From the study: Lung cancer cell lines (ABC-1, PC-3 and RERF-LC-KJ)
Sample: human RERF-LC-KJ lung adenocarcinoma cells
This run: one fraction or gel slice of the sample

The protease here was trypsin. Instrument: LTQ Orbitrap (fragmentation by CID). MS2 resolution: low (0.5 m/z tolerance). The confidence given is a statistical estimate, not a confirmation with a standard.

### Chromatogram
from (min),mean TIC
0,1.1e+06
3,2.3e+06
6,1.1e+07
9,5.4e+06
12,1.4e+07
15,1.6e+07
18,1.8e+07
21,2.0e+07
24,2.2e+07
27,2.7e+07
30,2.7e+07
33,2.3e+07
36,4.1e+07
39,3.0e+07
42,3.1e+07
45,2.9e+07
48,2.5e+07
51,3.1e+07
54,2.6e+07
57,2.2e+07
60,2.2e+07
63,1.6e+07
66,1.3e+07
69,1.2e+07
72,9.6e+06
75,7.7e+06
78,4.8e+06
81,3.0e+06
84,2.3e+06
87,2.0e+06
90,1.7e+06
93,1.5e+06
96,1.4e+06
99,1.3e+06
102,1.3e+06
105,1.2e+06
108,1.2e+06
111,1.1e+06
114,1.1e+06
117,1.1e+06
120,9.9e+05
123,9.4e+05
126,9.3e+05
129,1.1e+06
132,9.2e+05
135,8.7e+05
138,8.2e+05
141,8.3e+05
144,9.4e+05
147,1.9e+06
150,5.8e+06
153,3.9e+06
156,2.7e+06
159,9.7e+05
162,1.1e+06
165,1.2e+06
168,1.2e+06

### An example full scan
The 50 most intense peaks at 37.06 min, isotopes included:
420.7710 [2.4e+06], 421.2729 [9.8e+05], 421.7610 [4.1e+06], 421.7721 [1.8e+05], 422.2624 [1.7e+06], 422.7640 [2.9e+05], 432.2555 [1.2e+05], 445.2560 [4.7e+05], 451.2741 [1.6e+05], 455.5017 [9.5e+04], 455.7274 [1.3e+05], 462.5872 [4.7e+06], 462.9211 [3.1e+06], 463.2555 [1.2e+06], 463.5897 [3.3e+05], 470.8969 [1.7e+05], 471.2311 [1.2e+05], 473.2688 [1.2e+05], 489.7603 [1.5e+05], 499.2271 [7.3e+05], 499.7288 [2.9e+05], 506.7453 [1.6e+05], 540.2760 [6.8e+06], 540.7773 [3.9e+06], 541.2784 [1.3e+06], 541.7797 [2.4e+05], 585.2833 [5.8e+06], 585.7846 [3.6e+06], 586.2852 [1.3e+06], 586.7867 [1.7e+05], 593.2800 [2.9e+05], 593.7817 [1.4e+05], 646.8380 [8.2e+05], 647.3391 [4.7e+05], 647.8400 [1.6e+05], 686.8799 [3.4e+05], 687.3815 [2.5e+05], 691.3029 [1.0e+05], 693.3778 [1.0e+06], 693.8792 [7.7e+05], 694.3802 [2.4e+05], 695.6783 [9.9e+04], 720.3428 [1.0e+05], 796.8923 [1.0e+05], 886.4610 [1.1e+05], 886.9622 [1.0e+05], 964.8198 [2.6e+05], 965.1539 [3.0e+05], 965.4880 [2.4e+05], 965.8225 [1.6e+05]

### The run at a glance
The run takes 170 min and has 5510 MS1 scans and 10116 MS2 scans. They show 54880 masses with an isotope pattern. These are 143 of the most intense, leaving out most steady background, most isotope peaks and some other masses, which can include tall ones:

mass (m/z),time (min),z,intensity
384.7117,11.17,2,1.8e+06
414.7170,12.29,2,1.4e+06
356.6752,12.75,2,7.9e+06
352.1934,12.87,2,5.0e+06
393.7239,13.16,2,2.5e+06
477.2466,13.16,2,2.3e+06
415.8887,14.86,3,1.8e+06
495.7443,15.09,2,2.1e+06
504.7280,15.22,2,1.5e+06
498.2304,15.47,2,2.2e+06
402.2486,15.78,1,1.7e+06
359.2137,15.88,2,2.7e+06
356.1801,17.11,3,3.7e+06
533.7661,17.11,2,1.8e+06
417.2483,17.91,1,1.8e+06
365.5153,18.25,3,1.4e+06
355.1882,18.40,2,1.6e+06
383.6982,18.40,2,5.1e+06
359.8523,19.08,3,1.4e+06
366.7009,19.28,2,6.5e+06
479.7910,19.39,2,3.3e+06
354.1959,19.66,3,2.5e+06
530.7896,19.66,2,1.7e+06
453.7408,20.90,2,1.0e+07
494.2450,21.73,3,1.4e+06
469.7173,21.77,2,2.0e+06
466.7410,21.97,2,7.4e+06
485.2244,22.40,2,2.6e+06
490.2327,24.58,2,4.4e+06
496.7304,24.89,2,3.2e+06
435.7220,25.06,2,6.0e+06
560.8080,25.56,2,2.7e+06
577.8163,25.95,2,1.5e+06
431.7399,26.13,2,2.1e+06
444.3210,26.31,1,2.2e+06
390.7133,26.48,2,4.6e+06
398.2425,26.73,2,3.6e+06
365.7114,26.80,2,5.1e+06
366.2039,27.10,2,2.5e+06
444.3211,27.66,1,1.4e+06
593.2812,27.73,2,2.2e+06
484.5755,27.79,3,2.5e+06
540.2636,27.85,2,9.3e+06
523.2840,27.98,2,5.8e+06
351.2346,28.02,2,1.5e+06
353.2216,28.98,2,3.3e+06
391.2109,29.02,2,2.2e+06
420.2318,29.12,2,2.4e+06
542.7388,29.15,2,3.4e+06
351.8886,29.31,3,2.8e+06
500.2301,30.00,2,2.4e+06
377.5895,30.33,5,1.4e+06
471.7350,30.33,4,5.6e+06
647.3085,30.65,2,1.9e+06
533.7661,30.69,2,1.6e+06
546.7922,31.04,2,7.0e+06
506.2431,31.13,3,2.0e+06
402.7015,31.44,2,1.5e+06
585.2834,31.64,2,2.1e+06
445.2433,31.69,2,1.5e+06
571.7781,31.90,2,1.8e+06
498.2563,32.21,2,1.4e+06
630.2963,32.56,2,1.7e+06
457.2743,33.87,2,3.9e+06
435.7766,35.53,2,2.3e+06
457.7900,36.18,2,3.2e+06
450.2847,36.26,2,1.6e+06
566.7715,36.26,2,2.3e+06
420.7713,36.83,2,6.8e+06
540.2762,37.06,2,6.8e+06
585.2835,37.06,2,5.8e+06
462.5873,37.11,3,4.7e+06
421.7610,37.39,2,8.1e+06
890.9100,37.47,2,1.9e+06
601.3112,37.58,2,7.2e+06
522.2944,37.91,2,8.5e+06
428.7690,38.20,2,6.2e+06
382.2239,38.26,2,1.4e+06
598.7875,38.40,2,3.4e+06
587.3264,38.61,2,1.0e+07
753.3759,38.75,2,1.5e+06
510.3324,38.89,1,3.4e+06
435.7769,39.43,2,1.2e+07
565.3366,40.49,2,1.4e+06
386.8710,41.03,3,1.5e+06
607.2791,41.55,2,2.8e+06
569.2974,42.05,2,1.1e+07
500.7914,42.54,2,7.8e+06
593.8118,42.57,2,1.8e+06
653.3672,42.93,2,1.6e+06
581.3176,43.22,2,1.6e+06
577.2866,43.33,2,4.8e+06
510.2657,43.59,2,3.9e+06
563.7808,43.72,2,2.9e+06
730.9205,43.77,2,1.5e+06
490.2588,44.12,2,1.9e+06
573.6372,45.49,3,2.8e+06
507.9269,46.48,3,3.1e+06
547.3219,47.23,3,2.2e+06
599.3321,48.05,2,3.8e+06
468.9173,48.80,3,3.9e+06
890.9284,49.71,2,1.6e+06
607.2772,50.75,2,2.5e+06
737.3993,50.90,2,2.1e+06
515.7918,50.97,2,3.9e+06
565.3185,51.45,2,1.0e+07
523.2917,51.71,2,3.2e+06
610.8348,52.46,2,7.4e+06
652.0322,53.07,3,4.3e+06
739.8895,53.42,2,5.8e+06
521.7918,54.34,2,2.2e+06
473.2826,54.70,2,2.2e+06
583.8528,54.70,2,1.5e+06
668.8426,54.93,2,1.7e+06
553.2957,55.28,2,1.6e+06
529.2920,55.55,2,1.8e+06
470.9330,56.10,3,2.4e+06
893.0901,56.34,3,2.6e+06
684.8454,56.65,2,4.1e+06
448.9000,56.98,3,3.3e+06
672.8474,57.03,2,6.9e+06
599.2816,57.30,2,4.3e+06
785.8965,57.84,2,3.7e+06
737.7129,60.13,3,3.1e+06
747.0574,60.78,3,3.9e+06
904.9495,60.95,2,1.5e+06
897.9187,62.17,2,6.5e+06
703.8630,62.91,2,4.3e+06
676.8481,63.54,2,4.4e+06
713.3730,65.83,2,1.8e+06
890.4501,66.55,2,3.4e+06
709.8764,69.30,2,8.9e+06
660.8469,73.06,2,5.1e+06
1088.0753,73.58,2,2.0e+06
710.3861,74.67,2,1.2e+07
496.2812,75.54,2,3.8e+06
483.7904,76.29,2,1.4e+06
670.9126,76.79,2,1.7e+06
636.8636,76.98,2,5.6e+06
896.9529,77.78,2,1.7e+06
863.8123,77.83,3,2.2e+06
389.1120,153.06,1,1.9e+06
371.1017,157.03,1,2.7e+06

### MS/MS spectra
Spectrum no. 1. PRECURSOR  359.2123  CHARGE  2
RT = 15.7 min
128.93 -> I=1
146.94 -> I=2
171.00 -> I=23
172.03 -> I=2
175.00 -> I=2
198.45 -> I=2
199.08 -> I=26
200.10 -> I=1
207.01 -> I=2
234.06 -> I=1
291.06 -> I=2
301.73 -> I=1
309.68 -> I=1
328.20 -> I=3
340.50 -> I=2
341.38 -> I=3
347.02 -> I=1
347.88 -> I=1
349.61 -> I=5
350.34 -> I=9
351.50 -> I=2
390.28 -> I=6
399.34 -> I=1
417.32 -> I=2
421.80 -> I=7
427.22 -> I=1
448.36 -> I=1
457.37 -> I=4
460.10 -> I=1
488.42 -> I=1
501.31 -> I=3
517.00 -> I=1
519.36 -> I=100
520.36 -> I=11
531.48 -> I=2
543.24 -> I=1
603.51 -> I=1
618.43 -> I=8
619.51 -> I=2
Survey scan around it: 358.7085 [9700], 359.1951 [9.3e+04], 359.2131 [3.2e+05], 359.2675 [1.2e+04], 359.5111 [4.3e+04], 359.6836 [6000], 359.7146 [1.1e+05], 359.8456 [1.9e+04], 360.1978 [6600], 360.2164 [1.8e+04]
Plausible peptides:
* VVEVGSK (0.99)
From: Pyruvate kinase PKM (PKM, P14618)
Fragment assignments:
* 291.06 = y3
* 390.28 = y4
* 519.36 = y5
* 618.43 = y6
* 199.08 = b2
* 328.20 = b3
* 501.31 = y5-H2O
* 171.00 = a2
* 350.34 = prec-H2O(2+)
* 520.36 = y5 iso1
* 619.51 = y6 iso1

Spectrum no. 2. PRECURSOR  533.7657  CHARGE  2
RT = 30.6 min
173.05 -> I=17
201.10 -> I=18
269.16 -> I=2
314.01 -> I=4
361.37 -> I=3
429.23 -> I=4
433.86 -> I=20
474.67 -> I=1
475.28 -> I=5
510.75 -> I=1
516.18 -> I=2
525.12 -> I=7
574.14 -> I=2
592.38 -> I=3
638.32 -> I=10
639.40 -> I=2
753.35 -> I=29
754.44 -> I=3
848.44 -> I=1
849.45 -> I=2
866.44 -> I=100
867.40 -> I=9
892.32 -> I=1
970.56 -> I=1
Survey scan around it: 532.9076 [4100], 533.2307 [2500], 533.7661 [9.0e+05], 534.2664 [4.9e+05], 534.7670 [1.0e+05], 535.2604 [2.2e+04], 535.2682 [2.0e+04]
Plausible peptides:
* TVIDYNGER (0.99)
From: Protein disulfide-isomerase (P4HB, P07237)
Fragment assignments:
* 361.37 = y3
* 475.28 = y4
* 638.32 = y5
* 753.35 = y6
* 866.44 = y7
* 433.86 = y7(2+)
* 201.10 = b2
* 429.23 = b4
* 592.38 = b5
* 848.44 = y7-H2O
* 849.45 = y7-NH3
* 173.05 = a2
* 639.40 = y5 iso1
* 754.44 = y6 iso1
* 867.40 = y7 iso1

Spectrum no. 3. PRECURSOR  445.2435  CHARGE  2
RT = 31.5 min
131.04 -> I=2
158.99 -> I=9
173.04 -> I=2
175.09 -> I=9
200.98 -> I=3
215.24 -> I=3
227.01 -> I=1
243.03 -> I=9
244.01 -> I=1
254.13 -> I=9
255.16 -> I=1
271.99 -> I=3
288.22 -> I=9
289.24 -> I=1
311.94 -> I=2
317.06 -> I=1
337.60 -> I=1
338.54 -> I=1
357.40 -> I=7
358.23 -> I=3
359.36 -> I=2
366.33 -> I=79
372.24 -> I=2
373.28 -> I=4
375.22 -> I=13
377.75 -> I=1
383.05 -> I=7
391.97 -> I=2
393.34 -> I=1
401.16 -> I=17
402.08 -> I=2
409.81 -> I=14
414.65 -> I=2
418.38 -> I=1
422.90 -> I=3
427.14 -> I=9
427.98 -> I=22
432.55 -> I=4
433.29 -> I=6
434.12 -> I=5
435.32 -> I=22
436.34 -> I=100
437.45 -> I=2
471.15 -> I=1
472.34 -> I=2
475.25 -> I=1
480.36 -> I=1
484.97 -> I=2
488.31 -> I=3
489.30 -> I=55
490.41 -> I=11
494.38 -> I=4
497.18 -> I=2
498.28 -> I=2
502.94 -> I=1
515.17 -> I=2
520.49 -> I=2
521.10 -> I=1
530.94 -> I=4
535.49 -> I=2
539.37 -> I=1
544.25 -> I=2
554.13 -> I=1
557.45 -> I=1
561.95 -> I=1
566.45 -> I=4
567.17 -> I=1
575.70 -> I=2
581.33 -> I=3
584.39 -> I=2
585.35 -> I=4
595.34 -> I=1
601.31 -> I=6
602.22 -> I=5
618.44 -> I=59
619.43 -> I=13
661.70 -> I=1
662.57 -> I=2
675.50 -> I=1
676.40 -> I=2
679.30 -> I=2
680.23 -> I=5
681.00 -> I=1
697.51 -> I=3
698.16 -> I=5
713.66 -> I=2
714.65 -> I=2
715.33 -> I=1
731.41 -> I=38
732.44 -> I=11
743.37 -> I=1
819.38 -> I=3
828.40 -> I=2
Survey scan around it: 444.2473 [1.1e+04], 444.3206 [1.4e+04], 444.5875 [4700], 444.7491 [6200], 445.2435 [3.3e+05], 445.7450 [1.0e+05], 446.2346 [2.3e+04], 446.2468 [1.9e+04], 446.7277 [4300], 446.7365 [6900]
Plausible peptides:
* ASLENSLR (0.99)
From: Keratin, type I cytoskeletal 18 (KRT18, P05783) (or a close relative)
Fragment assignments:
* 175.09 = y1
* 288.22 = y2
* 375.22 = y3
* 489.30 = y4
* 618.44 = y5
* 731.41 = y6
* 366.33 = y6(2+)
* 409.81 = y7(2+)
* 158.99 = b2
* 401.16 = b4
* 602.22 = b6
* 472.34 = y4-NH3
* 601.31 = y5-NH3
* 254.13 = b3-H2O
* 497.18 = b5-H2O
* 585.35 = b6-NH3
* 373.28 = a4
* 436.34 = prec-H2O(2+)
* 402.08 = b4 iso1
* 490.41 = y4 iso1
* 619.43 = y5 iso1
* 732.44 = y6 iso1

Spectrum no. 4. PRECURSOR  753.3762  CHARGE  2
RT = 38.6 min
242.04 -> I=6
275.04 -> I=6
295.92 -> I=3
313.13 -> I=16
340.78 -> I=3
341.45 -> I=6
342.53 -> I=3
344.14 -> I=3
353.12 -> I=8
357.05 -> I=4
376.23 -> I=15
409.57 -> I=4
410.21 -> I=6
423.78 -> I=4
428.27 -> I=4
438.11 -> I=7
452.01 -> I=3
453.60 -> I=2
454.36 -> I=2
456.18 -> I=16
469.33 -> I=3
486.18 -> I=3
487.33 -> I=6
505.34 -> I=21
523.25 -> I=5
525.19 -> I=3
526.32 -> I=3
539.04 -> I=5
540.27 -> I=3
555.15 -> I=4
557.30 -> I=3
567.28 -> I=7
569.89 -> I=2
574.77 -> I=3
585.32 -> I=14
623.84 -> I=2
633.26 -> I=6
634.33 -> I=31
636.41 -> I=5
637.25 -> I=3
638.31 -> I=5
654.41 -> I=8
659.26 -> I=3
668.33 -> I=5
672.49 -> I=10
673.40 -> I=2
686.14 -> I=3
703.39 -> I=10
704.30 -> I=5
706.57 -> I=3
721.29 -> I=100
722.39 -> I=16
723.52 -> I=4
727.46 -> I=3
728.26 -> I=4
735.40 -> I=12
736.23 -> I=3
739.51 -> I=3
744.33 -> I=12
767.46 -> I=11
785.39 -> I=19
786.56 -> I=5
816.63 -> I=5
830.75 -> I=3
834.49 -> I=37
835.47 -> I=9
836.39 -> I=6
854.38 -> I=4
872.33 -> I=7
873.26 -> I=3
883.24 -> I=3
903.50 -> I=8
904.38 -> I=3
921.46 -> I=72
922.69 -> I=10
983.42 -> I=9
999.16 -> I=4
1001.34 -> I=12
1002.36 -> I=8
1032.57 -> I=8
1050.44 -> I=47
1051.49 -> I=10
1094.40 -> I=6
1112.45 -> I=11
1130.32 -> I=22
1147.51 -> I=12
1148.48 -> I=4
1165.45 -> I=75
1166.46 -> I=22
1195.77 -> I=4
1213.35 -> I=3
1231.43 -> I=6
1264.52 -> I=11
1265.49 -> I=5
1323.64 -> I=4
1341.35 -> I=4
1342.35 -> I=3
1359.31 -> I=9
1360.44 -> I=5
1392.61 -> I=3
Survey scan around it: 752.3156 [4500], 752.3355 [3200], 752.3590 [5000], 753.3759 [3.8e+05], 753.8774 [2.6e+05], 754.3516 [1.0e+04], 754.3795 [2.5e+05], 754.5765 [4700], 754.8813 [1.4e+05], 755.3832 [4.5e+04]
Plausible peptides:
* LGAVDESLSEETQK (0.99)
From: ERO1-like protein alpha (ERO1A, Q96HE7)
Fragment assignments:
* 275.04 = y2
* 376.23 = y3
* 505.34 = y4
* 634.33 = y5
* 721.29 = y6
* 834.49 = y7
* 921.46 = y8
* 1050.44 = y9
* 1165.45 = y10
* 1264.52 = y11
* 1392.61 = y13
* 242.04 = b3
* 456.18 = b5
* 585.32 = b6
* 672.49 = b7
* 785.39 = b8
* 872.33 = b9
* 1001.34 = b10
* 1130.32 = b11
* 1231.43 = b12
* 487.33 = y4-H2O
* 703.39 = y6-H2O
* 903.50 = y8-H2O
* 1032.57 = y9-H2O
* 1147.51 = y10-H2O
* 438.11 = b5-H2O
* 567.28 = b6-H2O
* 654.41 = b7-H2O
* 767.46 = b8-H2O
* 854.38 = b9-H2O
* 983.42 = b10-H2O
* 1112.45 = b11-H2O
* 313.13 = a4
* 428.27 = a5
* 557.30 = a6
* 744.33 = prec-H2O(2+)
* 673.40 = b7 iso1
* 722.39 = y6 iso1
* 786.56 = b8 iso1
* 835.47 = y7 iso1
* 873.26 = b9 iso1
* 1002.36 = b10 iso1
* 1051.49 = y9 iso1
* 1166.46 = y10 iso1
* 1265.49 = y11 iso1

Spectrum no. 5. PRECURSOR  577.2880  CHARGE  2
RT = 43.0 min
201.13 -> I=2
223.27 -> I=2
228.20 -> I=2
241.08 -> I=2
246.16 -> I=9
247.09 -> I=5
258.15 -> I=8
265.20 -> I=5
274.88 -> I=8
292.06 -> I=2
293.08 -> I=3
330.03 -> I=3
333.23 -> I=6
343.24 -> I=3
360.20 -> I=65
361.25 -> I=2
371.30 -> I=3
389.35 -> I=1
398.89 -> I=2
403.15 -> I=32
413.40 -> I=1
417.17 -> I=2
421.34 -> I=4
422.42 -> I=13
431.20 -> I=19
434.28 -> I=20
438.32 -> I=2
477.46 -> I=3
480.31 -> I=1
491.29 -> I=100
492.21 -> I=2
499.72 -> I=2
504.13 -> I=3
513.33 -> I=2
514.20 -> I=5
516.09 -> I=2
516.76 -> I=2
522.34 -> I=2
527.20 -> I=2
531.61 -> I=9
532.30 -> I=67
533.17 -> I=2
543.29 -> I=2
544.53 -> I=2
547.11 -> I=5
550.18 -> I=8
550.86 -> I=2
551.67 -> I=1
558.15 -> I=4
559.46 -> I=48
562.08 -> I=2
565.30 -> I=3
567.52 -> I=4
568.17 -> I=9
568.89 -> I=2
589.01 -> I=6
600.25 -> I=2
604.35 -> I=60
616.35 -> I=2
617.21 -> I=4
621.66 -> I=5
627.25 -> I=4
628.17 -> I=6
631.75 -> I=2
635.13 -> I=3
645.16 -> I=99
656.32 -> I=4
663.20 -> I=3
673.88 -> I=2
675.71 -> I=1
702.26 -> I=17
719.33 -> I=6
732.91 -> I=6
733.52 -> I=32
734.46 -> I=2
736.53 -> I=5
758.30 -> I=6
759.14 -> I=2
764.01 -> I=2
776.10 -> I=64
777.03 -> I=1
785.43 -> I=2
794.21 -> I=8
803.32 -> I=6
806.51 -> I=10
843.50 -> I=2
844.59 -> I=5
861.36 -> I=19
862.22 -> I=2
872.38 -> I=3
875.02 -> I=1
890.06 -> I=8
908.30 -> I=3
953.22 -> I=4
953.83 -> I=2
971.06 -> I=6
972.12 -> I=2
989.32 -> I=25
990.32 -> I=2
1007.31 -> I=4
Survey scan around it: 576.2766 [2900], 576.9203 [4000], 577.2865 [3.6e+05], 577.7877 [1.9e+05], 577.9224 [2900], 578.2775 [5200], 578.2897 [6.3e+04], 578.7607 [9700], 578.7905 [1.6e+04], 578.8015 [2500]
Plausible peptides:
* EYQELMNVK (0.99)
From: Keratin, type II cytoskeletal 8 (KRT8, P05787) (or a close relative)
Fragment assignments:
* 246.16 = y2
* 360.20 = y3
* 491.29 = y4
* 604.35 = y5
* 733.52 = y6
* 861.36 = y7
* 431.20 = y7(2+)
* 293.08 = b2
* 550.18 = b4
* 663.20 = b5
* 908.30 = b7
* 343.24 = y3-NH3
* 843.50 = y7-H2O
* 422.42 = y7-H2O(2+)
* 403.15 = b3-H2O
* 989.32 = b8-H2O
* 265.20 = a2
* 568.17 = prec-H2O(2+)
* 361.25 = y3 iso1
* 492.21 = y4 iso1
* 734.46 = y6 iso1
* 862.22 = y7 iso1

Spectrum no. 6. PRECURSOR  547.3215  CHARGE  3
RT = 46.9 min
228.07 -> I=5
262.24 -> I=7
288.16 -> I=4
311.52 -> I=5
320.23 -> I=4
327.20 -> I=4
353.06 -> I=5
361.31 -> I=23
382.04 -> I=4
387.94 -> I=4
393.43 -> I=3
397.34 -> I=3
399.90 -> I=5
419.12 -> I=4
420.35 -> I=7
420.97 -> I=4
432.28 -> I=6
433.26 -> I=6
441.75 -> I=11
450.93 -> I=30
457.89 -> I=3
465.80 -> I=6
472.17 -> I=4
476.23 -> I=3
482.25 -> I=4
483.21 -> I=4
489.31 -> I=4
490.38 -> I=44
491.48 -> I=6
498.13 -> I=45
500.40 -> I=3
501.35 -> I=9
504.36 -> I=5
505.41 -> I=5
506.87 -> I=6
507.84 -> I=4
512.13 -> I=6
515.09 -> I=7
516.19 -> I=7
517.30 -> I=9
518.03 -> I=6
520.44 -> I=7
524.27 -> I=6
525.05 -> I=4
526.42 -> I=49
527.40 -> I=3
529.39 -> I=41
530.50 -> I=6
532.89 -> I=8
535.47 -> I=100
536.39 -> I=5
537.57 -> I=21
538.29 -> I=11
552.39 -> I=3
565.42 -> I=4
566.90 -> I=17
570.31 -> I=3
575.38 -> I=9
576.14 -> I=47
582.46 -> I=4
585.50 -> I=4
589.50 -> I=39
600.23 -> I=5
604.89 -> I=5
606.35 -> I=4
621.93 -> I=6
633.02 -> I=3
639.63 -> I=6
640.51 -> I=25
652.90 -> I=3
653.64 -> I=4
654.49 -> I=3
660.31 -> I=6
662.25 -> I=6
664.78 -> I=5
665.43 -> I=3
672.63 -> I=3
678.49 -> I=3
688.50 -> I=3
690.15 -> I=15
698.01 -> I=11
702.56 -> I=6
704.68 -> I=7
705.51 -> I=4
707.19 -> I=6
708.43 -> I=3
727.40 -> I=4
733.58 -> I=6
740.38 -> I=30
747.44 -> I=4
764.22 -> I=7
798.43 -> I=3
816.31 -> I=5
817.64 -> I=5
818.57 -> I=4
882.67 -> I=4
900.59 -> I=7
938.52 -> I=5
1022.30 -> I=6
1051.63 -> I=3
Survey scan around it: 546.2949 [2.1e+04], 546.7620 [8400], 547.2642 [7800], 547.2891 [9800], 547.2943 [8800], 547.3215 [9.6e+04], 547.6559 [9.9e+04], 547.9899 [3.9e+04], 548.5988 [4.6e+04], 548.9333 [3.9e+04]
Plausible peptides:
* KVPQVSTPTLVEVSR (0.99)
From: Albumin (ALB, P02769, Bos taurus), a common contaminant
Fragment assignments:
* 262.24 = y2
* 361.31 = y3
* 490.38 = y4
* 589.50 = y5
* 702.56 = y6
* 900.59 = y8
* 450.93 = y8(2+)
* 501.35 = y9(2+)
* 552.39 = b5
* 740.38 = b7
* 938.52 = b9
* 1051.63 = b10
* 526.42 = b10(2+)
* 576.14 = b11(2+)
* 640.51 = b12(2+)
* 690.15 = b13(2+)
* 441.75 = y8-H2O(2+)
* 698.01 = y13-H2O(2+)
* 517.30 = b10-H2O(2+)
* 566.90 = b11-H2O(2+)
* 491.48 = y4 iso1

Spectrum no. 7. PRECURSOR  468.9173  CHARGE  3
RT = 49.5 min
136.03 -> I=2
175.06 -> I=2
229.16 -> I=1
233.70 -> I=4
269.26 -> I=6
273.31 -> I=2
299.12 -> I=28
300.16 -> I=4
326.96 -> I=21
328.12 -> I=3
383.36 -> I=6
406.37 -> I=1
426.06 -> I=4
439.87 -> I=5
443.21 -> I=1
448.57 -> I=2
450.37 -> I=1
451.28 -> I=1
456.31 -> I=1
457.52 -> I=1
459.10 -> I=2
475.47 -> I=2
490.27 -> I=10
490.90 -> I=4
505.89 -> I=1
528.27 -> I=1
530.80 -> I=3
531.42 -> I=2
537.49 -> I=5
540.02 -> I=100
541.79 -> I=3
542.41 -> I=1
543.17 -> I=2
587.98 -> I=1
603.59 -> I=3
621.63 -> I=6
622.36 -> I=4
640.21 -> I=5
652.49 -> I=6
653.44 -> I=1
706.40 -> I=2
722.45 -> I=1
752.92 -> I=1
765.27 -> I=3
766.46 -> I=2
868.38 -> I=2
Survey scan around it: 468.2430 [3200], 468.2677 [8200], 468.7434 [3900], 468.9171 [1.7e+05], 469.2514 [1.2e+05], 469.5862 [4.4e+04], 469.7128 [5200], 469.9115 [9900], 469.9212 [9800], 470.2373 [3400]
Plausible peptides:
* YYVTIIDAPGHR (0.99)
From: Elongation factor 1-alpha 1 (EEF1A1, P68104) (or a close relative)
Fragment assignments:
* 233.70 = y4(2+)
* 269.26 = y5(2+)
* 765.27 = y7
* 383.36 = y7(2+)
* 439.87 = y8(2+)
* 490.27 = y9(2+)
* 540.02 = y10(2+)
* 426.06 = b3
* 640.21 = b5
* 868.38 = b7
* 530.80 = y10-H2O(2+)
* 299.12 = a2
* 326.96 = b2 or y6(2+)
* 766.46 = y7 iso1

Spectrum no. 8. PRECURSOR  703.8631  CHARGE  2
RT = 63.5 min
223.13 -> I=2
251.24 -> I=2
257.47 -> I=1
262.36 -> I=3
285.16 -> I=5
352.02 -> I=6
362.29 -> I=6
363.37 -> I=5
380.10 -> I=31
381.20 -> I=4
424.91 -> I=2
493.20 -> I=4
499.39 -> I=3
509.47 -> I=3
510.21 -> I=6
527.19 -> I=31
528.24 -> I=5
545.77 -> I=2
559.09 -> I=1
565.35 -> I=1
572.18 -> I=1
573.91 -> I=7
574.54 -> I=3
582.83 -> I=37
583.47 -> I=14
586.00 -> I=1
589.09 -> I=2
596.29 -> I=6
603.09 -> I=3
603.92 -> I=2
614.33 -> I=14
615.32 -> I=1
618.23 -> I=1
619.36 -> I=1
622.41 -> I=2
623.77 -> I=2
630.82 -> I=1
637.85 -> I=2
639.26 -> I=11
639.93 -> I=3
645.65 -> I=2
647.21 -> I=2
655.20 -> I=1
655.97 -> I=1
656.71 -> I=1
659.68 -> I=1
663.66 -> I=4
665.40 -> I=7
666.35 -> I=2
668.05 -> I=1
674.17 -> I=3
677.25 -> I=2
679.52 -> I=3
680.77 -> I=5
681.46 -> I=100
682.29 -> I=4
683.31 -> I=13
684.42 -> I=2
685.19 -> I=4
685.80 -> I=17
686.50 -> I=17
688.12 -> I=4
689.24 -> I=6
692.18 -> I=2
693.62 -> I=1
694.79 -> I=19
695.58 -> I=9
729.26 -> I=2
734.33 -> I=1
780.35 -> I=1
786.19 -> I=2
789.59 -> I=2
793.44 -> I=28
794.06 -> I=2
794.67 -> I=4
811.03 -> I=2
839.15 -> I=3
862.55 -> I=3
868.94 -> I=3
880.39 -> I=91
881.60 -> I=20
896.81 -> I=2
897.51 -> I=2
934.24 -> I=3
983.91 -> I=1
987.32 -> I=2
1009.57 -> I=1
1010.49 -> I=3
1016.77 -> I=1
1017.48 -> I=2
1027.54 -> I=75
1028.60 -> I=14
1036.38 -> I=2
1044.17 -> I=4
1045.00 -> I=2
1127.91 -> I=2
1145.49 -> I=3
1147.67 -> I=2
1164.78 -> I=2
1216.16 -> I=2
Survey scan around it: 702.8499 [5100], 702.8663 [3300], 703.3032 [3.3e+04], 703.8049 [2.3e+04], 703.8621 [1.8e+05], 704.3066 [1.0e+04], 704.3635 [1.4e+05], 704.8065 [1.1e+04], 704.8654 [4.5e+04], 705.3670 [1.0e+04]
Plausible peptides:
* [Acetyl]-SIHFSSPVFTSR (0.99)
From: Keratin, type II cytoskeletal 7 (KRT7, P08729) (or a close relative)
Fragment assignments:
* 510.21 = y4
* 793.44 = y7
* 880.39 = y8
* 1027.54 = y9
* 582.83 = y10(2+)
* 639.26 = y11(2+)
* 380.10 = b3
* 527.19 = b4
* 614.33 = b5
* 897.51 = b8
* 1145.49 = b10
* 493.20 = y4-NH3
* 689.24 = y6-NH3
* 1010.49 = y9-NH3
* 596.29 = b5-H2O
* 683.31 = b6-H2O
* 694.79 = prec-H2O(2+)
* 381.20 = b3 iso1
* 528.24 = b4 iso1
* 615.32 = b5 iso1
* 684.42 = b6-H2O iso1
* 1028.60 = y9 iso1

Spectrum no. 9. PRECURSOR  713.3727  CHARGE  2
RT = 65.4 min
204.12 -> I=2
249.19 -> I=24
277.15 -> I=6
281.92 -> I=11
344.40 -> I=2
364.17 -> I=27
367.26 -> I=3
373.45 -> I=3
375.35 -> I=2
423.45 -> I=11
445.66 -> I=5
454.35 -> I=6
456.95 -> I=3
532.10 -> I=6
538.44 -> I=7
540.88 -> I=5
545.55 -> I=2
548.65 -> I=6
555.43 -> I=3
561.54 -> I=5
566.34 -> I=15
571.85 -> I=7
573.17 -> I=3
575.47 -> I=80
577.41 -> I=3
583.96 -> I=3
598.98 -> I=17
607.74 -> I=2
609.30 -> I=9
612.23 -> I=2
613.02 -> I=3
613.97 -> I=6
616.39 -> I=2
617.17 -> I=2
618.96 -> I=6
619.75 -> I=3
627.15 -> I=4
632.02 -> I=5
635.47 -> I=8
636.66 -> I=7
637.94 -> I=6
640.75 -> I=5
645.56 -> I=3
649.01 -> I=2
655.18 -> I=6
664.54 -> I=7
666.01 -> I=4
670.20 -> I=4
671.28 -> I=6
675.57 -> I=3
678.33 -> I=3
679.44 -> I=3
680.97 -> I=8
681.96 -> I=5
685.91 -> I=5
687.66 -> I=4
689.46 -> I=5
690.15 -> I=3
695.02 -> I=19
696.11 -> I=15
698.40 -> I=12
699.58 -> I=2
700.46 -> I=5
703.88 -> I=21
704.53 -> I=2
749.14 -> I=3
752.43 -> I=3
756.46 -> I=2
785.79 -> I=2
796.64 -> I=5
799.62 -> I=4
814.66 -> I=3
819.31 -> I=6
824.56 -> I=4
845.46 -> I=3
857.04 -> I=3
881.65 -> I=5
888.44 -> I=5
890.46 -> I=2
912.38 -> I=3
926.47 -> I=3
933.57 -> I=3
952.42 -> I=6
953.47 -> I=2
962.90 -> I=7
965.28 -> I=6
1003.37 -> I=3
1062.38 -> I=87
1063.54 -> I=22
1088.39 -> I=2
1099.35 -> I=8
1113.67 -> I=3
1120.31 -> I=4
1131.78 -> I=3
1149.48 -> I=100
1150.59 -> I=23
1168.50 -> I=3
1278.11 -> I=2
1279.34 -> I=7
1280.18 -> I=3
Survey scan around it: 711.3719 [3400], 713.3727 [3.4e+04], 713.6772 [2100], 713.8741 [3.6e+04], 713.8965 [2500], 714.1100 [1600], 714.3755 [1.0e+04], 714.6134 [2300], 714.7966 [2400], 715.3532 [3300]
Plausible peptides:
* YISPDQLADLYK (0.99)
From: Alpha-enolase (ENO1, P06733)
Fragment assignments:
* 423.45 = y3
* 609.30 = y5
* 1062.38 = y9
* 1149.48 = y10
* 575.47 = y10(2+)
* 277.15 = b2
* 364.17 = b3
* 888.44 = b8
* 1003.37 = b9
* 566.34 = y10-H2O(2+)
* 249.19 = a2
* 1063.54 = y9 iso1
* 1150.59 = y10 iso1

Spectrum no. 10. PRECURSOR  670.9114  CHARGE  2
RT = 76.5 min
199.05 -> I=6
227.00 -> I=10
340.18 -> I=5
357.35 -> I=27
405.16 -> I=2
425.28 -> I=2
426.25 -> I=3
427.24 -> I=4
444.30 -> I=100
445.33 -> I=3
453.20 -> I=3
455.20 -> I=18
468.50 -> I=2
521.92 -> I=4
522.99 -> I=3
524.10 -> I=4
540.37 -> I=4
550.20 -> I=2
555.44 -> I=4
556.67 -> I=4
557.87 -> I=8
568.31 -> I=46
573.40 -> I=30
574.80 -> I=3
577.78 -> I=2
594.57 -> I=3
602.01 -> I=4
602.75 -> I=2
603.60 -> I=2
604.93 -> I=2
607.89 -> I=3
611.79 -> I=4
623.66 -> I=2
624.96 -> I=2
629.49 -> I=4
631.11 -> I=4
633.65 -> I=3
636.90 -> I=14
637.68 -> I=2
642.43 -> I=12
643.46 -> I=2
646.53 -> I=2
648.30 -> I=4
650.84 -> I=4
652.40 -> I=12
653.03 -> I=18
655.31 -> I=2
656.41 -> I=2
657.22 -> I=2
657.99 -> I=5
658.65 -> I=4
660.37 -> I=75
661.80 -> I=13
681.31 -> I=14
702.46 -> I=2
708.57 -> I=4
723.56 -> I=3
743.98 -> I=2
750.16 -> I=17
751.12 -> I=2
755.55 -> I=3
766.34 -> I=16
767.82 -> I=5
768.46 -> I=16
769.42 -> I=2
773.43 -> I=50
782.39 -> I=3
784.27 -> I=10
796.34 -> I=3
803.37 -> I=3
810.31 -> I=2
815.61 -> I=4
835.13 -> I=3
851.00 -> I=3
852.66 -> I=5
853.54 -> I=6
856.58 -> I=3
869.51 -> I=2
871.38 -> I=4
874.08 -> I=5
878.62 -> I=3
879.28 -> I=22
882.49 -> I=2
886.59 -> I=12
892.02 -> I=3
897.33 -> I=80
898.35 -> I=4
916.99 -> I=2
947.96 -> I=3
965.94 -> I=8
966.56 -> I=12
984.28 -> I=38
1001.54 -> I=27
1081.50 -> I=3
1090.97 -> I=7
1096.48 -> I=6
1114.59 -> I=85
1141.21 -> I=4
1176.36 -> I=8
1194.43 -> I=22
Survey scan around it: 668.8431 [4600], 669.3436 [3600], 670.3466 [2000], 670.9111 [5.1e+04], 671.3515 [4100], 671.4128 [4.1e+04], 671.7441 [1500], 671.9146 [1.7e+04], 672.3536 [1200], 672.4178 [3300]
Plausible peptides:
* IILDLISESPIK (0.99)
From: Heterogeneous nuclear ribonucleoprotein K (HNRNPK, P61978)
Fragment assignments:
* 357.35 = y3
* 444.30 = y4
* 573.40 = y5
* 660.37 = y6
* 773.43 = y7
* 886.59 = y8
* 1001.54 = y9
* 1114.59 = y10
* 227.00 = b2
* 455.20 = b4
* 568.31 = b5
* 681.31 = b6
* 768.46 = b7
* 897.33 = b8
* 1081.50 = b10
* 1194.43 = b11
* 426.25 = y4-H2O
* 642.43 = y6-H2O
* 966.56 = b9-H2O
* 540.37 = a5
* 661.80 = prec-H2O(2+)
* 445.33 = y4 iso1
* 643.46 = y6-H2O iso1
* 769.42 = b7 iso1
* 898.35 = b8 iso1

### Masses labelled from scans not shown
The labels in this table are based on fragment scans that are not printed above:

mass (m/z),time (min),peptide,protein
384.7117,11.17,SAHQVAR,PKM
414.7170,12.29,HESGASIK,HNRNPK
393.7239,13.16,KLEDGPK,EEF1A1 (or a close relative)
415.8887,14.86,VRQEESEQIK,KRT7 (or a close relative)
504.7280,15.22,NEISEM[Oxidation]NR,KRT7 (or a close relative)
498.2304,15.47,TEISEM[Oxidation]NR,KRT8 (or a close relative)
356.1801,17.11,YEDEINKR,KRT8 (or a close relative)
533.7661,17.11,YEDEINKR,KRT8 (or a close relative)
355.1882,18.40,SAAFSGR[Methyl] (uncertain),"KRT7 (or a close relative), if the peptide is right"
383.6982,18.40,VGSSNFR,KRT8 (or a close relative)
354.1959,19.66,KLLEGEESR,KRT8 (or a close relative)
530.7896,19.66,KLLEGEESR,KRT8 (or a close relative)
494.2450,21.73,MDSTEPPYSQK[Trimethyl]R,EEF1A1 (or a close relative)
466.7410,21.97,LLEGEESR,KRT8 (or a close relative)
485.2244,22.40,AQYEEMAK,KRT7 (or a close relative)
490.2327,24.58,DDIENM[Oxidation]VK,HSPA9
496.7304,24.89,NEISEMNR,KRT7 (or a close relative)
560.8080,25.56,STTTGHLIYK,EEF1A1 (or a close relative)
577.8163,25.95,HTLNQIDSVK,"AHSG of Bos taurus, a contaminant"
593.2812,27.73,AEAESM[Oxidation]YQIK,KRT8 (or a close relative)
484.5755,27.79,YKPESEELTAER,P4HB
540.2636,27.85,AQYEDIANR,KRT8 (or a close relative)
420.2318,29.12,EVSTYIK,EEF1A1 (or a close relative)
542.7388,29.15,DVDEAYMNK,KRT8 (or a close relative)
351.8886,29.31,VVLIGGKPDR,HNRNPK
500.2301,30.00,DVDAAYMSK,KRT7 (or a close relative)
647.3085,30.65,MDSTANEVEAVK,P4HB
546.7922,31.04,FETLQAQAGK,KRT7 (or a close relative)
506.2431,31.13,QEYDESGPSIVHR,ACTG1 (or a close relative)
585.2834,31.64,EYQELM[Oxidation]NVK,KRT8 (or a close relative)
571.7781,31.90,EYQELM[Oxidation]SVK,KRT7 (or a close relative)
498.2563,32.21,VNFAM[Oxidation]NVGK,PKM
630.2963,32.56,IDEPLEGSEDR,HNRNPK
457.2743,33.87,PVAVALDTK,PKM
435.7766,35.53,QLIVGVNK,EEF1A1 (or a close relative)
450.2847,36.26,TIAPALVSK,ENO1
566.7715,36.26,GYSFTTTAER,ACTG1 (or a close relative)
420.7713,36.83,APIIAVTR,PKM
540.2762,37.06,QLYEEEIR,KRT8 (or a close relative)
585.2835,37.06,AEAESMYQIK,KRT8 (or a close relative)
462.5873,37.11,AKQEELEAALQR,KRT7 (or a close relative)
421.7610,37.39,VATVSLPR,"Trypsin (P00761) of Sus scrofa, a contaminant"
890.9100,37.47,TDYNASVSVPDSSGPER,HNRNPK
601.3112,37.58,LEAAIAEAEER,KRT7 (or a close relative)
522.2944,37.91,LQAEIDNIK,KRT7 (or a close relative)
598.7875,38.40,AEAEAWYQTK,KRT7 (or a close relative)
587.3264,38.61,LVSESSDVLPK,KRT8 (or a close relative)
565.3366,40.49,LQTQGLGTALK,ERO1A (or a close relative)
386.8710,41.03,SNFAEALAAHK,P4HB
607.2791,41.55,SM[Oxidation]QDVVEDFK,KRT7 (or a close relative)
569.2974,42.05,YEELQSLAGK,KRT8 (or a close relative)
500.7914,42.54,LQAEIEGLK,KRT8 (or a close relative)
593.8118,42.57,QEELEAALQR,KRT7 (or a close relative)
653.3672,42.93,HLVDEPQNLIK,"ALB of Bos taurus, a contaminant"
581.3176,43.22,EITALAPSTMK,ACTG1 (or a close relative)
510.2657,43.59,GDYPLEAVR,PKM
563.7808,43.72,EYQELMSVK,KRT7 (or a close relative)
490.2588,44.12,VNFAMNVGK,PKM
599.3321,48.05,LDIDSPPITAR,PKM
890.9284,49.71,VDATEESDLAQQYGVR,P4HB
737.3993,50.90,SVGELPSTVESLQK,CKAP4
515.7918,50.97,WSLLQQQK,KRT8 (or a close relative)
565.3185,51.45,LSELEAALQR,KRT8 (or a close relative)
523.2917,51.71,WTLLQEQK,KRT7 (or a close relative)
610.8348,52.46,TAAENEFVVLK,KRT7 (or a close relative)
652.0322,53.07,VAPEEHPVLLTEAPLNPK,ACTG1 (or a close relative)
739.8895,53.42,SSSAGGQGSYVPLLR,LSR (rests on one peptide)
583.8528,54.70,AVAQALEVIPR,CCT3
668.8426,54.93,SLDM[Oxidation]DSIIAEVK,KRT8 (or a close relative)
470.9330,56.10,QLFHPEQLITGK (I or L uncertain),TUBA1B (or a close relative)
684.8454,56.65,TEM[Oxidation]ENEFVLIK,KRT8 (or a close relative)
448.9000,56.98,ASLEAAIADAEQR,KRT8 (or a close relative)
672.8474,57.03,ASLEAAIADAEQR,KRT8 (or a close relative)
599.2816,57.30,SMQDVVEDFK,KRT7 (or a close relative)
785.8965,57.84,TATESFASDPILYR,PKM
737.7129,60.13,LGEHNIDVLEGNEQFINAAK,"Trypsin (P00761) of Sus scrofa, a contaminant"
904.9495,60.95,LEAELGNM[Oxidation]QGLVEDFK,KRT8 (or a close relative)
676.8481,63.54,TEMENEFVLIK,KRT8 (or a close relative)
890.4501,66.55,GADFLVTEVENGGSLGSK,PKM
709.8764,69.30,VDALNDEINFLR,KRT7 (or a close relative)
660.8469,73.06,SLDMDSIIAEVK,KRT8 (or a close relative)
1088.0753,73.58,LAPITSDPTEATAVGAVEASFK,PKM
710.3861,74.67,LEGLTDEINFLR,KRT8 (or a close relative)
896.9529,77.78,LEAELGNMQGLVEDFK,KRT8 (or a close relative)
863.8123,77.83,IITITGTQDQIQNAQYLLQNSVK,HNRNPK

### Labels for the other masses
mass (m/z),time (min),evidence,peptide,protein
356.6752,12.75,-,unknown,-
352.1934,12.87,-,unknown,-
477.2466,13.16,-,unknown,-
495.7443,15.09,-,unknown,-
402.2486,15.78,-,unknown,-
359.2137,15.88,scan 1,VVEVGSK,PKM
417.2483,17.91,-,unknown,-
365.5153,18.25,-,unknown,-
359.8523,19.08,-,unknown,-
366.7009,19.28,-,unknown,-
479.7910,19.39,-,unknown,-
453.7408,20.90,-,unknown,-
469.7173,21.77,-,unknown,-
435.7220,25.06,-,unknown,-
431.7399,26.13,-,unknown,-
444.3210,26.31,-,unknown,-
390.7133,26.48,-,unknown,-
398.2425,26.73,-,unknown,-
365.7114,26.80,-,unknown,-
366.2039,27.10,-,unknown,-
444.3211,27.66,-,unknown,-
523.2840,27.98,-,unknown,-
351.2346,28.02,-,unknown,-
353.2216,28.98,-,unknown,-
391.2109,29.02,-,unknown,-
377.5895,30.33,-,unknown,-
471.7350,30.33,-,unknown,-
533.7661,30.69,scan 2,TVIDYNGER,P4HB
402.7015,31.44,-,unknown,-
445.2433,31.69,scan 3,ASLENSLR,KRT18 (or a close relative)
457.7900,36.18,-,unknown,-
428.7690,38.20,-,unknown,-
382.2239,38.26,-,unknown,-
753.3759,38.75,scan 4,LGAVDESLSEETQK,ERO1A
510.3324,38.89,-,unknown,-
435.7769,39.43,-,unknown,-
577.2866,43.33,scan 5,EYQELMNVK,KRT8 (or a close relative)
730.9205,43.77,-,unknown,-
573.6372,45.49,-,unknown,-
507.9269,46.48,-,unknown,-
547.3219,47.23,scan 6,KVPQVSTPTLVEVSR,"ALB of Bos taurus, a contaminant"
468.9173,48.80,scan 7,YYVTIIDAPGHR,EEF1A1 (or a close relative)
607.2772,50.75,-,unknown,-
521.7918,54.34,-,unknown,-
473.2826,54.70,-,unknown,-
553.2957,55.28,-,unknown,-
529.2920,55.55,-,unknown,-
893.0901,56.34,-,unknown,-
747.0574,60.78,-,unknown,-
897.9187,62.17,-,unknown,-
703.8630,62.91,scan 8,[Acetyl]-SIHFSSPVFTSR,KRT7 (or a close relative)
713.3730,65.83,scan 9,YISPDQLADLYK,ENO1
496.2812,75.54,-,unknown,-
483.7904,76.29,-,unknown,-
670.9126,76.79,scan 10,IILDLISESPIK,HNRNPK
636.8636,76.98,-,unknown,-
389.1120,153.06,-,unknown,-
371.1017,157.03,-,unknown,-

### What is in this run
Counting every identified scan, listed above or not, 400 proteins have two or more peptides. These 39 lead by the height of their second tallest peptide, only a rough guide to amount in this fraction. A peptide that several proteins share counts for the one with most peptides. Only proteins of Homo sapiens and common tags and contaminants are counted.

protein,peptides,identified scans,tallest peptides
"Keratin, type II cytoskeletal 8 (KRT8, P05787)",44,180,1.4e+07 1.2e+07 1.1e+07
"Keratin, type II cytoskeletal 7 (KRT7, P08729)",28,100,8.9e+06 8.6e+06 8.5e+06
"Elongation factor 1-alpha 1 (EEF1A1, P68104) (or a close relative)",18,48,6.0e+06 5.5e+06 3.9e+06
"Pyruvate kinase PKM (PKM, P14618)",39,91,6.8e+06 4.6e+06 3.9e+06
"Trypsin (P00761, Sus scrofa), a common contaminant",4,13,8.1e+06 3.1e+06 1.2e+06
"Actin, cytoplasmic 2 (ACTG1, P63261)",17,49,4.3e+06 3.0e+06 2.3e+06
"Tubulin alpha-1B chain (TUBA1B, P68363) (or a close relative)",20,43,3.0e+06 2.4e+06 2.4e+06
"Heterogeneous nuclear ribonucleoprotein K (HNRNPK, P61978)",23,48,2.8e+06 2.2e+06 1.9e+06
"Albumin (ALB, P02769, Bos taurus), a common contaminant",24,38,2.3e+06 2.2e+06 1.6e+06
"Protein disulfide-isomerase (P4HB, P07237)",33,56,2.5e+06 2.0e+06 1.9e+06
"Alpha-enolase (ENO1, P06733)",18,28,1.8e+06 1.7e+06 1.6e+06
"ERO1-like protein alpha (ERO1A, Q96HE7)",18,24,1.5e+06 1.4e+06 1.2e+06
"Keratin, type I cytoskeletal 18 (KRT18, P05783)",21,39,1.5e+06 1.3e+06 1.2e+06
"60 kDa heat shock protein, mitochondrial (HSPD1, P10809)",22,34,1.3e+06 1.3e+06 1.3e+06
"Cytoskeleton-associated protein 4 (CKAP4, Q07065)",29,40,2.1e+06 1.2e+06 1.2e+06
"Tubulin beta chain (TUBB, P07437)",25,51,1.2e+06 1.1e+06 8.1e+05
"T-complex protein 1 subunit gamma (CCT3, P49368)",24,40,1.5e+06 1.1e+06 9.2e+05
"Endoplasmic reticulum chaperone BiP (HSPA5, P11021)",21,31,1.3e+06 1.1e+06 2.7e+05
"Heat shock cognate 71 kDa protein (HSPA8, P11142)",21,41,1.6e+06 1.0e+06 1.0e+06
"T-complex protein 1 subunit epsilon (CCT5, P48643)",18,29,1.2e+06 9.2e+05 6.8e+05
"Brain acid soluble protein 1 (BASP1, P80723)",17,26,1.2e+06 8.8e+05 8.3e+05
"T-complex protein 1 subunit theta (CCT8, P50990)",28,50,9.3e+05 8.7e+05 8.0e+05
"T-complex protein 1 subunit zeta (CCT6A, P40227)",14,16,1.2e+06 8.5e+05 7.5e+05
"T-complex protein 1 subunit alpha (TCP1, P17987)",17,25,1.3e+06 8.3e+05 7.1e+05
"T-complex protein 1 subunit eta (CCT7, Q99832)",15,23,8.1e+05 7.9e+05 6.9e+05
"Alpha-2-HS-glycoprotein (AHSG, P12763, Bos taurus), a common contaminant",9,16,1.5e+06 7.1e+05 5.4e+05
"Aldehyde dehydrogenase 1A1 (ALDH1A1, P00352)",16,30,7.2e+05 6.9e+05 6.4e+05
"Heat shock 70 kDa protein 1A (HSPA1A, P0DMV8)",16,28,7.6e+05 6.8e+05 5.1e+05
"Prelamin-A/C (LMNA, P02545)",29,38,7.1e+05 6.7e+05 6.6e+05
"Protein disulfide-isomerase A3 (PDIA3, P30101)",17,26,9.0e+05 6.4e+05 6.3e+05
"Transketolase (TKT, P29401)",15,19,6.5e+05 6.3e+05 5.7e+05
"ATP synthase F(1) complex subunit alpha, mitochondrial (ATP5F1A, P25705)",19,20,6.0e+05 5.9e+05 4.9e+05
"T-complex protein 1 subunit delta (CCT4, P50991)",18,21,7.0e+05 5.8e+05 5.1e+05
"Heterogeneous nuclear ribonucleoprotein Q (SYNCRIP, O60506)",15,19,9.5e+05 5.3e+05 5.1e+05
"Calreticulin (CALR, P27797)",16,21,6.3e+05 5.2e+05 4.8e+05
"RNA-binding protein FUS (FUS, P35637)",6,9,5.3e+05 5.1e+05 2.1e+05
"Plastin-3 (PLS3, P13797)",26,39,1.0e+06 5.0e+05 4.8e+05
"Stress-induced-phosphoprotein 1 (STIP1, P31948)",22,29,7.1e+05 4.8e+05 3.9e+05
"Alpha-1-antiproteinase (SERPINA1, P34955, Bos taurus), a common contaminant",13,14,5.3e+05 4.3e+05 4.0e+05